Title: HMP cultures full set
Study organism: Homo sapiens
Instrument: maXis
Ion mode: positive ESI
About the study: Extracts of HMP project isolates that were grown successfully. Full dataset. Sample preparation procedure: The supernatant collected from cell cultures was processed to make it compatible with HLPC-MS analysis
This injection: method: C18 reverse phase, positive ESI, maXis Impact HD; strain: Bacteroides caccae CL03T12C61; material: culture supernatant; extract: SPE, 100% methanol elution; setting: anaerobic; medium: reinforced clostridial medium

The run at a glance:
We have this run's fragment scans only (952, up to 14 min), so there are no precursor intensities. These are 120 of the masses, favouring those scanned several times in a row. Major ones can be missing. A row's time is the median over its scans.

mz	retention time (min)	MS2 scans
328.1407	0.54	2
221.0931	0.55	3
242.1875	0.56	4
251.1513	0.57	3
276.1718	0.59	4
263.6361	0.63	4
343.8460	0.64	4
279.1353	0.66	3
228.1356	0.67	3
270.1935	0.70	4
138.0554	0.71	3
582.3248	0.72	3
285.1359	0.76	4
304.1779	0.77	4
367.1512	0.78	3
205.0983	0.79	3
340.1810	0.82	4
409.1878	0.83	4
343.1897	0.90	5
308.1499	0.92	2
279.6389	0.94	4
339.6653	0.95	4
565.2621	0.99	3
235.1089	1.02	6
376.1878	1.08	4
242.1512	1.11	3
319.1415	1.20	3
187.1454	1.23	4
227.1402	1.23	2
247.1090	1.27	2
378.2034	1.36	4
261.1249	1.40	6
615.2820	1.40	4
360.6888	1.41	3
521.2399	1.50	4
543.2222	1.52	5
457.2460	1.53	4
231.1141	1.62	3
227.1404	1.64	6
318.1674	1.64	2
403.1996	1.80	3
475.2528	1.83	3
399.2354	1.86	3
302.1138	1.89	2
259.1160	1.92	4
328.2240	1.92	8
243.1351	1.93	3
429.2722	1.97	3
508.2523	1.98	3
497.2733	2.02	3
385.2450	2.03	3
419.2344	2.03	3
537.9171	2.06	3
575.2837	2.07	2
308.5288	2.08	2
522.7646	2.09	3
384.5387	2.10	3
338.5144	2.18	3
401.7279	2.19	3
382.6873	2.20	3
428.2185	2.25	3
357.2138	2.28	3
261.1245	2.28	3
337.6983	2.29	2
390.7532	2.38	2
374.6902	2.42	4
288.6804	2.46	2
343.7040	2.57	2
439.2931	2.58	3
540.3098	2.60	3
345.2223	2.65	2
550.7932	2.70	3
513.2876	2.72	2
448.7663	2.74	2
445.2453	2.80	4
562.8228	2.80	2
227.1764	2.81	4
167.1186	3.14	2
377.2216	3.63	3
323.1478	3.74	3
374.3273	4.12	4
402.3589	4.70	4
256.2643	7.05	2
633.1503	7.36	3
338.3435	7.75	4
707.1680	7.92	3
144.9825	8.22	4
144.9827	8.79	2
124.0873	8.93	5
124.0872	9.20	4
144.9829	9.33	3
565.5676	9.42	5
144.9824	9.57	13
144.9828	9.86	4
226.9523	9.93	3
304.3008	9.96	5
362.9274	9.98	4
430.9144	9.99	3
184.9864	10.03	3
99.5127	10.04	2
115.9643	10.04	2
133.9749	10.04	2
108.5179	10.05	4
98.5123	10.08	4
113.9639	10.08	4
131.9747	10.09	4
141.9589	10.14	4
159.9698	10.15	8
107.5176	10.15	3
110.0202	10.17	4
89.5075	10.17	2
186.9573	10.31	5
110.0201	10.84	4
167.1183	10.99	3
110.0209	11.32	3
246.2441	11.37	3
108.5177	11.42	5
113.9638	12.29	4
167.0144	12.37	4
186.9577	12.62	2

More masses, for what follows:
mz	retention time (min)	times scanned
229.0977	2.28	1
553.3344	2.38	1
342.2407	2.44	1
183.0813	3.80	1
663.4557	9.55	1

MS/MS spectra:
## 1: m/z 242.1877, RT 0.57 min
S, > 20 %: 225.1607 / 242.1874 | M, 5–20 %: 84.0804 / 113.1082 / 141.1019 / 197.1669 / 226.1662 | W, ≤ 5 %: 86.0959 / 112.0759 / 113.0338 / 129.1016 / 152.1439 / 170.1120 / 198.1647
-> C12H24N3O2+; most likely C12H23N3O2 as [M+H]+. No structure assigned.
Candidates for C12H23N3O2 [M+H]+, with the chance of each:
  3-(4-aminobutyl)-6-(2-methylpropyl)piperazine-2,5-dione, CC(C)CC1NC(=O)C(CCCCN)NC1=O 40%
  3-(4-aminobutyl)-6-[(2S)-butan-2-yl]piperazine-2,5-dione, CCC(C)C1NC(=O)C(CCCCN)NC1=O (in silico) 10%
  not listed 50%
Fragment ions:
  m/z 242.1874 C12H24N3O2+ precursor
  m/z 225.1607 C12H21N2O2+ (loss of NH3)
  m/z 152.1439 C10H18N+ (loss of C2H6N2O2)
  m/z 141.1019 C7H13N2O+ (loss of C5H11NO)
  m/z 129.1016 C6H13N2O+ (loss of C6H11NO)
  m/z 113.1082 C6H13N2+ (loss of C6H11NO2)
  m/z 112.0759 C6H10NO+ (loss of C6H14N2O)
  m/z 86.0959 C5H12N+ (loss of C7H12N2O2)
  m/z 84.0804 C5H10N+ (loss of C7H14N2O2)

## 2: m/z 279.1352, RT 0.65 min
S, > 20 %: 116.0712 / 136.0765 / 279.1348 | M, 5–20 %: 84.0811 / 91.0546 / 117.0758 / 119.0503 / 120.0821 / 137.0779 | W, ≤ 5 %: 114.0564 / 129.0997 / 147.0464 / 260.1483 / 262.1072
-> Putatively tyrosyl-proline (C14H18N2O4, [M+H]+): NC(Cc1ccc(O)cc1)C(=O)N1CCCC1C(=O)O Isomers are not excluded.
Fragment ions:
  m/z 279.1348 C14H19N2O4+ precursor
  m/z 262.1072 C14H16NO4+ (loss of NH3)
  m/z 136.0765 C8H10NO+ tyrosine immonium
  m/z 116.0712 C5H10NO2+ from *N1CCCC1C(=O)O
  m/z 91.0546 C7H7+ benzyl/tropylium
  m/z 84.0811 C5H10N+ (loss of C9H9NO4)

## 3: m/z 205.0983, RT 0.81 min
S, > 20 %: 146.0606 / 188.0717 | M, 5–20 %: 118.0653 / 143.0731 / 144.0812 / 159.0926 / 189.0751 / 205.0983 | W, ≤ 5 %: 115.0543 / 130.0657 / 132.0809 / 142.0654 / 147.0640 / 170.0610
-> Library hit: Tryptophan; C11H12N2O2; [M+H]+; OC(=O)C(N)Cc1c[nH]c2ccccc12. Alternative with the same formula: O=C(O)CNCc1c[nH]c2ccccc12.
Fragment ions:
  m/z 205.0983 C11H13N2O2+ precursor
  m/z 146.0606 C9H8NO+ (loss of C2H5NO)
  m/z 144.0812 C10H10N+ (loss of CH3NO2)
  m/z 142.0654 C10H8N+ (loss of CH5NO2)
  m/z 132.0809 C9H10N+ (loss of C2H3NO2)
  m/z 130.0657 C9H8N+ (loss of C2H5NO2)
  m/z 118.0653 C8H8N+ (loss of C3H5NO2)
  m/z 115.0543 C9H7+ (loss of C2H6N2O2)

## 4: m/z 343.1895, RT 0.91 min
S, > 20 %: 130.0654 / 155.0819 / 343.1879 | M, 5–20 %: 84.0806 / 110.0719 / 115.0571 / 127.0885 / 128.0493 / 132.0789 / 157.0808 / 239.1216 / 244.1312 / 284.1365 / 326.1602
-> C17H23N6O2+; most likely C17H22N6O2 as [M+H]+. No structure assigned. A better scan would help confirm this.
Candidates for C17H22N6O2 [M+H]+, with the chance of each:
  NC(N)=NCCCC1NC(=O)C(Cc2c[nH]c3ccccc23)NC1=O 40%
  not listed 60%
Fragment ions:
  m/z 343.1879 C17H23N6O2+ precursor
  m/z 326.1602 C17H20N5O2+ (loss of NH3)
  m/z 155.0819 C7H11N2O2+ (loss of C10H12N4)
  m/z 130.0654 C9H8N+
  m/z 128.0493 C9H6N+
  m/z 84.0806 C5H10N+

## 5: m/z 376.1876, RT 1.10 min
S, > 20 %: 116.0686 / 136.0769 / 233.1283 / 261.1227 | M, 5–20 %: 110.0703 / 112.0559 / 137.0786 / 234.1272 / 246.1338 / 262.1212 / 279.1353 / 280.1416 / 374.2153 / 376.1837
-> [M+H]+ of C19H25N3O5; probably Pro-Tyr-Pro, O=C(NC(Cc1ccc(O)cc1)C(=O)N1CCCC1C(=O)O)C1CCCN1 or a near isomer.
Fragment ions:
  m/z 376.1837 C19H26N3O5+ precursor
  m/z 279.1353 C17H17N3O+•
  m/z 262.1212 C18H16NO+
  m/z 261.1227 C14H17N2O3+ (loss of C5H9NO2)
  m/z 246.1338 C11H20NO5+ (loss of C8H6N2)
  m/z 234.1272 C17H16N+
  m/z 233.1283 C13H17N2O2+ (loss of C6H9NO3)
  m/z 110.0703 C5H8N3+

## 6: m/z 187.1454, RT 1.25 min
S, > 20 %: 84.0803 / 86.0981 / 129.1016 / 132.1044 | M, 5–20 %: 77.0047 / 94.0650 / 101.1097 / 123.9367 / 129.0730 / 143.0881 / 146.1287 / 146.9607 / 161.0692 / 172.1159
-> C9H19N2O2+; most likely C9H18N2O2 as [M+H]+. No structure assigned. A better scan would help confirm this.
Fragment ions:
  m/z 129.1016 C6H13N2O+ (loss of C3H6O)
  m/z 94.0650 C6H8N+
  m/z 84.0803 C5H10N+ (loss of C4H9NO2)

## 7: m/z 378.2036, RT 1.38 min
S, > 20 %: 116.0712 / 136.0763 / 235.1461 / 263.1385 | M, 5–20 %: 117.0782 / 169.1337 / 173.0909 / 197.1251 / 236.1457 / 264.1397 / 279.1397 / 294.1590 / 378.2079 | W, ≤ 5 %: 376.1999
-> Tentatively Tyr-Val-Pro, CC(C)C(NC(=O)C(N)Cc1ccc(O)cc1)C(=O)N1CCCC1C(=O)O or a related isomer (C19H27N3O5, [M+H]+).
Fragment ions:
  m/z 294.1590 C18H20N3O+
  m/z 263.1385 C14H19N2O3+ (loss of C5H9NO2)
  m/z 235.1461 C18H19+
  m/z 173.0909 C7H13N2O3+
  m/z 169.1337 C9H17N2O+
  m/z 136.0763 C8H10NO+
  m/z 116.0712 C5H10NO2+

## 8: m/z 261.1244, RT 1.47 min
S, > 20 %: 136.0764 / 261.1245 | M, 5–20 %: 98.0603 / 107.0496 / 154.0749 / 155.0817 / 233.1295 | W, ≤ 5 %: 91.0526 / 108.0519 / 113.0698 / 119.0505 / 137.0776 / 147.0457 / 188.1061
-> Tentative: cyclo(tyrosyl-prolyl) (C14H16N2O3, [M+H]+), O=C1C(Cc2ccc(O)cc2)N=C(O)C2CCCN12, or a close isomer.
Fragment ions:
  m/z 261.1245 C14H17N2O3+ precursor
  m/z 233.1295 C13H17N2O2+ (loss of CO)
  m/z 188.1061 C12H14NO+ (loss of C2H3NO2)
  m/z 155.0817 C7H11N2O2+ (loss of C7H6O)
  m/z 136.0764 C8H10NO+ (loss of C6H7NO2)
  m/z 113.0698 C5H9N2O+ (loss of C9H8O2)
  m/z 107.0496 C7H7O+ (loss of C7H10N2O2)
  m/z 98.0603 C5H8NO+ (loss of C9H9NO2)

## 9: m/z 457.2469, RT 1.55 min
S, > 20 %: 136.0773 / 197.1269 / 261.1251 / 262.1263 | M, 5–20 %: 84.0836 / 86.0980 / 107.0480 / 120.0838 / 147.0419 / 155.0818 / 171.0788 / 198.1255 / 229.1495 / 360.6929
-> C24H33N4O5+; most likely C24H32N4O5 as [M+H]+. No structure assigned.
Candidates for C24H32N4O5 [M+H]+, with the chance of each:
  Mabetailiamide, CC(C)C1NC(=O)C2CCCN2C(=O)C(Cc2ccc(O)cc2)NC(=O)C2CCCN2C1=O 54%
  not listed 46%
Fragment ions:
  m/z 197.1269 C10H17N2O2+
  m/z 155.0818 C7H11N2O2+
  m/z 107.0480 C7H7O+

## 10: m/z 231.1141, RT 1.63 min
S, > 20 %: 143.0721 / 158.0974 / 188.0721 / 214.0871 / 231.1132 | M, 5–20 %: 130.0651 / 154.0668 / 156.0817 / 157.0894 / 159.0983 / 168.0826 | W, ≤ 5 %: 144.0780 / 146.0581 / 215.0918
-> Putatively Tetrahydroharman-3-carboxylic acid (C13H14N2O2, [M+H]+): CC1NC(C(=O)O)Cc2c1[nH]c1ccccc21.
Fragment ions:
  m/z 231.1132 C13H15N2O2+ precursor
  m/z 214.0871 C13H12NO2+ (loss of NH3)
  m/z 143.0721 C10H9N+•
  m/z 130.0651 C9H8N+ indolylmethyl (quinolinium)

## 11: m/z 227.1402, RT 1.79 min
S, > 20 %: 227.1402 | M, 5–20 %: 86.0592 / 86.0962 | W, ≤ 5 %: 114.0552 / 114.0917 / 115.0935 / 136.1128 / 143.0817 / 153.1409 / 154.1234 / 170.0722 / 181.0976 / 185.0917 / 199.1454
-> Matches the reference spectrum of cyclo(L-Leu-L-4-Hyp). Formula C11H18N2O3, ion [M+H]+, structure CC(C)CC1NC(=O)C2CC(O)CN2C1=O. Regioisomers cannot be ruled out by MS2.
Fragment ions:
  m/z 227.1402 C11H19N2O3+ precursor
  m/z 143.0817 C6H11N2O2+ (loss of C5H8O)
  m/z 136.1128 C9H14N+ (loss of C2H5NO3)
  m/z 114.0917 C6H12NO+ (loss of C5H7NO2)
  m/z 114.0552 C5H8NO2+ (loss of C6H11NO)
  m/z 86.0962 C5H12N+ (loss of C6H7NO3)
  m/z 86.0592 C4H8NO+ (loss of C7H11NO2)

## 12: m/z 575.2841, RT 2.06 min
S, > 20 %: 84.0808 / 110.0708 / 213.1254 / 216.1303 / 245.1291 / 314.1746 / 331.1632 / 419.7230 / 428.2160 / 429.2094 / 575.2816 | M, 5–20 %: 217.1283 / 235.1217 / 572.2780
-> Tentatively NC(=O)CCC(NC(=O)C1CCCN1C(=O)C1CCCN1C(=O)C(N)Cc1ccccc1)C(=O)NC(CO)C(=O)O or a related isomer (C27H38N6O8, [M+H]+). A better scan would help confirm this.
Fragment ions:
  m/z 331.1632 C18H23N2O4+
  m/z 314.1746 C19H24NO3+
  m/z 245.1291 C14H17N2O2+
  m/z 235.1217 C16H15N2+
  m/z 217.1283 C8H17N4O3+
  m/z 110.0708 C5H8N3+
  m/z 84.0808 C5H10N+

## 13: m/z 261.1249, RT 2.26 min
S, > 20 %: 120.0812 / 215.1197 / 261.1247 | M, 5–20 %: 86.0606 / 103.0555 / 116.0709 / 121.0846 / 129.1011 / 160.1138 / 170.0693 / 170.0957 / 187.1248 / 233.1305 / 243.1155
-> [M+H]+ of C14H16N2O3; probably cyclo(-L-Phe-D-6-Hyp), O=C1C(Cc2ccccc2)N=C(O)C2(O)CCCN12 or a near isomer.
Fragment ions:
  m/z 261.1247 C14H17N2O3+ precursor
  m/z 170.0957 C12H12N+ (loss of C2H5NO3)
  m/z 170.0693 C7H10N2O3+•
  m/z 129.1011 C6H13N2O+ (loss of C8H4O2)
  m/z 120.0812 C8H10N+ (loss of C6H7NO3)
  m/z 116.0709 C5H10NO2+ (loss of C9H7NO)
  m/z 86.0606 C4H8NO+ (loss of C10H9NO2)

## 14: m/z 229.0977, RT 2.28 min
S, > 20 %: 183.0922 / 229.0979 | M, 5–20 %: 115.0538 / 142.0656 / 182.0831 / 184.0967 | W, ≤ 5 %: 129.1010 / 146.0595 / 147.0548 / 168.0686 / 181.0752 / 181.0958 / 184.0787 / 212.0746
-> Likely CC1=NC(C(=O)O)Cc2c1[nH]c1ccccc21 (C13H12N2O2, [M+H]+).
Candidates for C13H12N2O2 [M+H]+, with the chance of each:
  CC1=NC(C(=O)O)Cc2c1[nH]c1ccccc21 71%
  not listed 29%
Fragment ions:
  m/z 229.0979 C13H13N2O2+ precursor
  m/z 183.0922 C12H11N2+ (loss of CH2O2)
  m/z 142.0656 C10H8N+ (loss of C3H5NO2)
  m/z 115.0538 C9H7+ (loss of C4H6N2O2)

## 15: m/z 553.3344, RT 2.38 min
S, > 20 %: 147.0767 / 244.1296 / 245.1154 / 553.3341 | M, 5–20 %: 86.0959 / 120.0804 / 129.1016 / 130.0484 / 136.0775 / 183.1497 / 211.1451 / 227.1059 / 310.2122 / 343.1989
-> Tentatively CC(C)CC(N)C(=O)N1CCCC1C(=O)NC(C(=O)N1CCCC1C(=O)NC(CCC(N)=O)C(=O)O)C(C)C or a related isomer (C26H44N6O7, [M+H]+).
Fragment ions:
  m/z 553.3341 C26H45N6O7+ precursor
  m/z 310.2122 C16H28N3O3+
  m/z 227.1059 C15H15O2+
  m/z 211.1451 C11H19N2O2+
  m/z 183.1497 C10H19N2O+
  m/z 147.0767 C5H11N2O3+
  m/z 129.1016 C6H13N2O+
  m/z 120.0804 C8H10N+
  m/z 86.0959 C5H12N+

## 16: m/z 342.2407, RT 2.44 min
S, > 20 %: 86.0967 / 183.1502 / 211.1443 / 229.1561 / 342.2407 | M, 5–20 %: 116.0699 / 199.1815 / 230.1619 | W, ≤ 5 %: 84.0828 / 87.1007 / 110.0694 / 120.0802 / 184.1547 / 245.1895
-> diprotin A, CCC(C)C(N)C(=O)N1CCCC1C(=O)NC(C(=O)O)C(C)CC or a close isomer (C17H31N3O4, [M+H]+).
Candidates for C17H31N3O4 [M+H]+, with the chance of each:
  diprotin A, CCC(C)C(N)C(=O)N1CCCC1C(=O)NC(C(=O)O)C(C)CC 19%
  Leu-Pro-Ile, CCC(C)C(NC(=O)C1CCCN1C(=O)C(N)CC(C)C)C(=O)O 7%
  Ile-Pro-Leu, CCC(C)C(N)C(=O)N1CCCC1C(=O)NC(CC(C)C)C(=O)O 6%
  Leu-Pro-Leu, CC(C)CC(N)C(=O)N1CCCC1C(=O)NC(CC(C)C)C(=O)O 5%
  not listed 63%
Fragment ions:
  m/z 342.2407 C17H32N3O4+ precursor
  m/z 229.1561 C14H19N3+•
  m/z 211.1443 C11H19N2O2+ (loss of C6H13NO2)
  m/z 120.0802 C8H10N+
  m/z 116.0699 C5H10NO2+
  m/z 86.0967 C5H12N+

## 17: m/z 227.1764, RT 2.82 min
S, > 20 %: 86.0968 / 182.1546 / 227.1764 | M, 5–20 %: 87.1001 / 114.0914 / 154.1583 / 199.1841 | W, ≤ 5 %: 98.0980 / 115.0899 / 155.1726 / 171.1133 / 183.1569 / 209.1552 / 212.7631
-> C12H23N2O2+; most likely C12H22N2O2 as [M+H]+. No structure assigned.
Candidates for C12H22N2O2 [M+H]+, with the chance of each:
  Cyclo(L-leucyl-leucyl), CC(C)CC1NC(=O)C(CC(C)C)NC1=O 51%
  Cyclo-(Leu-Ile), CCC(C)C1N=C(O)C(CC(C)C)N=C1O 4%
  not listed 45%
Fragment ions:
  m/z 227.1764 C12H23N2O2+ precursor
  m/z 182.1546 C11H20NO+ (loss of CH3NO)
  m/z 154.1583 C10H20N+ (loss of C2H3NO2)
  m/z 114.0914 C6H12NO+ (loss of C6H11NO)
  m/z 86.0968 C5H12N+ (loss of C7H11NO2)

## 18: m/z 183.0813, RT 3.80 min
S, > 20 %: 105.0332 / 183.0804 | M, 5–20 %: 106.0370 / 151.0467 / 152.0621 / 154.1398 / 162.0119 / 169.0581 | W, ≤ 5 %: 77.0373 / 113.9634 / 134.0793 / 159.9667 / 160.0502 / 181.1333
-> Likely Benzophenone, O=C(c1ccccc1)c1ccccc1 (C13H10O, [M+H]+). A better scan would help confirm this.
Candidates for C13H10O [M+H]+, with the chance of each:
  Benzophenone, O=C(c1ccccc1)c1ccccc1 86%
  not listed 14%
Fragment ions:
  m/z 183.0804 C13H11O+ precursor
  m/z 105.0332 C7H5O+ benzoyl
  m/z 77.0373 C6H5+ phenyl

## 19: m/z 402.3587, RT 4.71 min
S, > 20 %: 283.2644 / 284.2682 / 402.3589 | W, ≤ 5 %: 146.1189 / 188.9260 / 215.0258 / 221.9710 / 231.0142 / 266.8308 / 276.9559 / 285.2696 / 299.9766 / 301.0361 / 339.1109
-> Tentatively 2-hexadecanoyloxyethyl-bis(2-hydroxyethyl)-methylazanium, CCCCCCCCCCCCCCCC(=O)OCC[N+](C)(CCO)CCO or a related isomer (C23H48NO4, [M]+). A better scan would help confirm this.
Fragment ions:
  m/z 402.3589 C23H48NO4+ precursor
  m/z 283.2644 C18H35O2+ (loss of C5H13NO2)

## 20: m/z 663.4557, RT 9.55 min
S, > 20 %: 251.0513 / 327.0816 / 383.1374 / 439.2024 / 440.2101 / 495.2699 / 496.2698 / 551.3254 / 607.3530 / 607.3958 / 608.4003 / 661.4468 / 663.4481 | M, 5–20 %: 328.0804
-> Likely Tris(2,4-di-tert-butylphenyl)phosphate, CC(C)(C)c1ccc(OP(=O)(Oc2ccc(C(C)(C)C)cc2C(C)(C)C)Oc2ccc(C(C)(C)C)cc2C(C)(C)C)c(C(C)(C)C)c1 (C42H63O4P, [M+H]+).

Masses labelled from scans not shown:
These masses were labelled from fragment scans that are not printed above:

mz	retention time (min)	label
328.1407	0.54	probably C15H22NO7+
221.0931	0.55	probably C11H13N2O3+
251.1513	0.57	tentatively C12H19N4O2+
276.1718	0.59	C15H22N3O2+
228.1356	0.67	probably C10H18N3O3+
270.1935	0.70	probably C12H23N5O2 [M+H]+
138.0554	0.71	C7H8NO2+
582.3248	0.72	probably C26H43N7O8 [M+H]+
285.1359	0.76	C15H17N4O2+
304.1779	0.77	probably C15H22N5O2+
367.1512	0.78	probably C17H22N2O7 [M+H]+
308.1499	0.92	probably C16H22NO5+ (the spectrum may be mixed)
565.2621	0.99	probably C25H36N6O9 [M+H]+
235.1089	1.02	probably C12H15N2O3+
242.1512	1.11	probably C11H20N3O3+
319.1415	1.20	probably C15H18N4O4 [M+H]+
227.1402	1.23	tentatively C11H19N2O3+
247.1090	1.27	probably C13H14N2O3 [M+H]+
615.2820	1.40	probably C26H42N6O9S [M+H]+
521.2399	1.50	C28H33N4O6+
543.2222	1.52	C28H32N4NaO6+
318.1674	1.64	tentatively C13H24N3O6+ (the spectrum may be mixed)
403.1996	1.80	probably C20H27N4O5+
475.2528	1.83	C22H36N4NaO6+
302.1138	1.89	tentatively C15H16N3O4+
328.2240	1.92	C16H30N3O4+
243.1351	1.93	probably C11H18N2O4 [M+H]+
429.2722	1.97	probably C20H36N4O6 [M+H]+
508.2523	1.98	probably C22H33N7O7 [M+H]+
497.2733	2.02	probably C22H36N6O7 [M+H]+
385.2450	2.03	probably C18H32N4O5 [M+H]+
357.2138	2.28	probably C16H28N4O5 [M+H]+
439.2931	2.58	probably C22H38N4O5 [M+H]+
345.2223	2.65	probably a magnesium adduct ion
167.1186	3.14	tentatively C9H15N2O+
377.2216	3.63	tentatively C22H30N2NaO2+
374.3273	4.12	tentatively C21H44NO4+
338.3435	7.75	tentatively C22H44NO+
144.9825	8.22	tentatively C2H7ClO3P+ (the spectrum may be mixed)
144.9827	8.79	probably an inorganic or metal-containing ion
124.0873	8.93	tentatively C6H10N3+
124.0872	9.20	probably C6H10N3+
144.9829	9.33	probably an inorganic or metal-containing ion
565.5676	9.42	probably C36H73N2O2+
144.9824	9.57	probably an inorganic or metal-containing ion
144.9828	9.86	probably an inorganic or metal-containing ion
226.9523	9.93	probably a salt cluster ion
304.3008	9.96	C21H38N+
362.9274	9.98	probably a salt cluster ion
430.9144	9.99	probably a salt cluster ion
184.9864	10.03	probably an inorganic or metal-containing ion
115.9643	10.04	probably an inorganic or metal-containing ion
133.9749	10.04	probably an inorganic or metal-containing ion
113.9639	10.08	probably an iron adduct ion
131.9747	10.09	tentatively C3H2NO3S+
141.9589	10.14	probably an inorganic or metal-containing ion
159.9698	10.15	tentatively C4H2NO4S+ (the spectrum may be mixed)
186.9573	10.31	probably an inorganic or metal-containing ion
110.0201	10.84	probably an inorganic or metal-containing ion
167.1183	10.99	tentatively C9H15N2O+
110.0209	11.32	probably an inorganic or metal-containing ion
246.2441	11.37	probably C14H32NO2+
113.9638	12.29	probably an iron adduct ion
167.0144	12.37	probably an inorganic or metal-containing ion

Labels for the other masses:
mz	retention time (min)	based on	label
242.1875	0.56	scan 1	probably C12H23N3O2 [M+H]+
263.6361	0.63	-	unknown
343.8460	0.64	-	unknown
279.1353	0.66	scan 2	putatively tyrosyl-proline, C14H18N2O4 [M+H]+
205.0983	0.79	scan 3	putatively Tryptophan or an isomer, C11H12N2O2 [M+H]+
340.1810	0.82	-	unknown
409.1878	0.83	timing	probably [2M+H]+ of the molecule that gives 205.0983 (putatively Tryptophan or an isomer)
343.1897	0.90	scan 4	probably C17H22N6O2 [M+H]+
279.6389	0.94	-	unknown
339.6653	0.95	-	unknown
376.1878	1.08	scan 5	likely Pro-Tyr-Pro or an isomer, C19H25N3O5 [M+H]+
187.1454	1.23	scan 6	probably C9H18N2O2 [M+H]+
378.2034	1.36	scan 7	tentatively Tyr-Val-Pro or an isomer, C19H27N3O5 [M+H]+
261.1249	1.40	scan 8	tentatively cyclo(tyrosyl-prolyl) or an isomer, C14H16N2O3 [M+H]+
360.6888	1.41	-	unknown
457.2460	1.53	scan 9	probably C24H32N4O5 [M+H]+
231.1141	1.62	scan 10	putatively Tetrahydroharman-3-carboxylic acid, C13H14N2O2 [M+H]+
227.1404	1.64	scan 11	putatively cyclo(L-Leu-L-4-Hyp) or an isomer, C11H18N2O3 [M+H]+
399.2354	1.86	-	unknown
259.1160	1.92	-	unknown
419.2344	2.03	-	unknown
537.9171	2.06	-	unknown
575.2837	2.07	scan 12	tentatively NC(=O)CCC(NC(=O)C1CCCN1C(=O)C1CCCN1C(=O)C(N)Cc1ccccc1)C(=O)NC(CO)C(=O)O or an isomer, C27H38N6O8 [M+H]+
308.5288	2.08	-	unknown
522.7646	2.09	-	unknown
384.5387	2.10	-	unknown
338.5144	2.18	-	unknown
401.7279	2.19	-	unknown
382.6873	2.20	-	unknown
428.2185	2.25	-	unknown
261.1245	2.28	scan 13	likely cyclo(-L-Phe-D-6-Hyp) or an isomer, C14H16N2O3 [M+H]+
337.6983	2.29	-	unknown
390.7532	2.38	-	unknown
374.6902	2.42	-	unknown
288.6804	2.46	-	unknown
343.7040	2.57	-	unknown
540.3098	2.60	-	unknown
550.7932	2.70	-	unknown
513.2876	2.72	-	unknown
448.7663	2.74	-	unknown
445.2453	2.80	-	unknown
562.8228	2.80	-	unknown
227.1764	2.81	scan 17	probably C12H22N2O2 [M+H]+
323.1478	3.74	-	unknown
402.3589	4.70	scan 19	tentatively 2-hexadecanoyloxyethyl-bis(2-hydroxyethyl)-methylazanium or an isomer, C23H48NO4 [M]+, usually a lab contaminant
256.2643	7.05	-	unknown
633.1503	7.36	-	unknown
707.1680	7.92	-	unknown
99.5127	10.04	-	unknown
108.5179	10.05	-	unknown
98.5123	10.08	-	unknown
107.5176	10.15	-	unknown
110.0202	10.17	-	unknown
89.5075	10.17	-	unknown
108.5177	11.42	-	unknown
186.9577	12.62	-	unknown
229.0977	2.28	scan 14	likely CC1=NC(C(=O)O)Cc2c1[nH]c1ccccc21, C13H12N2O2 [M+H]+
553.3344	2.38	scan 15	tentatively CC(C)CC(N)C(=O)N1CCCC1C(=O)NC(C(=O)N1CCCC1C(=O)NC(CCC(N)=O)C(=O)O)C(C)C or an isomer, C26H44N6O7 [M+H]+
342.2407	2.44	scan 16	diprotin A or an isomer, C17H31N3O4 [M+H]+
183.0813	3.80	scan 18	likely Benzophenone, C13H10O [M+H]+, usually a lab contaminant
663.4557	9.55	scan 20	likely Tris(2,4-di-tert-butylphenyl)phosphate, C42H63O4P [M+H]+, usually a lab contaminant

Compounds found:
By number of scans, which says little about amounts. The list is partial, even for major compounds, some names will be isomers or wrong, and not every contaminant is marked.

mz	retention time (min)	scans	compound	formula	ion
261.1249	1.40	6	tentatively cyclo(tyrosyl-prolyl) or an isomer	C14H16N2O3	[M+H]+
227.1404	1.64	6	putatively cyclo(L-Leu-L-4-Hyp) or an isomer	C11H18N2O3	[M+H]+
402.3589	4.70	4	tentatively 2-hexadecanoyloxyethyl-bis(2-hydroxyethyl)-methylazanium or an isomer, usually a lab contaminant	C23H48NO4	[M]+
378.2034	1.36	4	tentatively Tyr-Val-Pro or an isomer	C19H27N3O5	[M+H]+
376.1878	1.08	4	likely Pro-Tyr-Pro or an isomer	C19H25N3O5	[M+H]+
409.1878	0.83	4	putatively Tryptophan or an isomer	C11H12N2O2	probably [2M+H]+
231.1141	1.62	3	putatively Tetrahydroharman-3-carboxylic acid	C13H14N2O2	[M+H]+
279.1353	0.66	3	putatively tyrosyl-proline	C14H18N2O4	[M+H]+
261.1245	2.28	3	likely cyclo(-L-Phe-D-6-Hyp) or an isomer	C14H16N2O3	[M+H]+
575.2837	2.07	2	tentatively NC(=O)CCC(NC(=O)C1CCCN1C(=O)C1CCCN1C(=O)C(N)Cc1ccccc1)C(=O)NC(CO)C(=O)O or an isomer	C27H38N6O8	[M+H]+
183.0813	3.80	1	likely Benzophenone, usually a lab contaminant	C13H10O	[M+H]+
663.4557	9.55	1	likely Tris(2,4-di-tert-butylphenyl)phosphate, usually a lab contaminant	C42H63O4P	[M+H]+
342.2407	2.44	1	diprotin A or an isomer	C17H31N3O4	[M+H]+
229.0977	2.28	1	likely CC1=NC(C(=O)O)Cc2c1[nH]c1ccccc21	C13H12N2O2	[M+H]+
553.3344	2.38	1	tentatively CC(C)CC(N)C(=O)N1CCCC1C(=O)NC(C(=O)N1CCCC1C(=O)NC(CCC(N)=O)C(=O)O)C(C)C or an isomer	C26H44N6O7	[M+H]+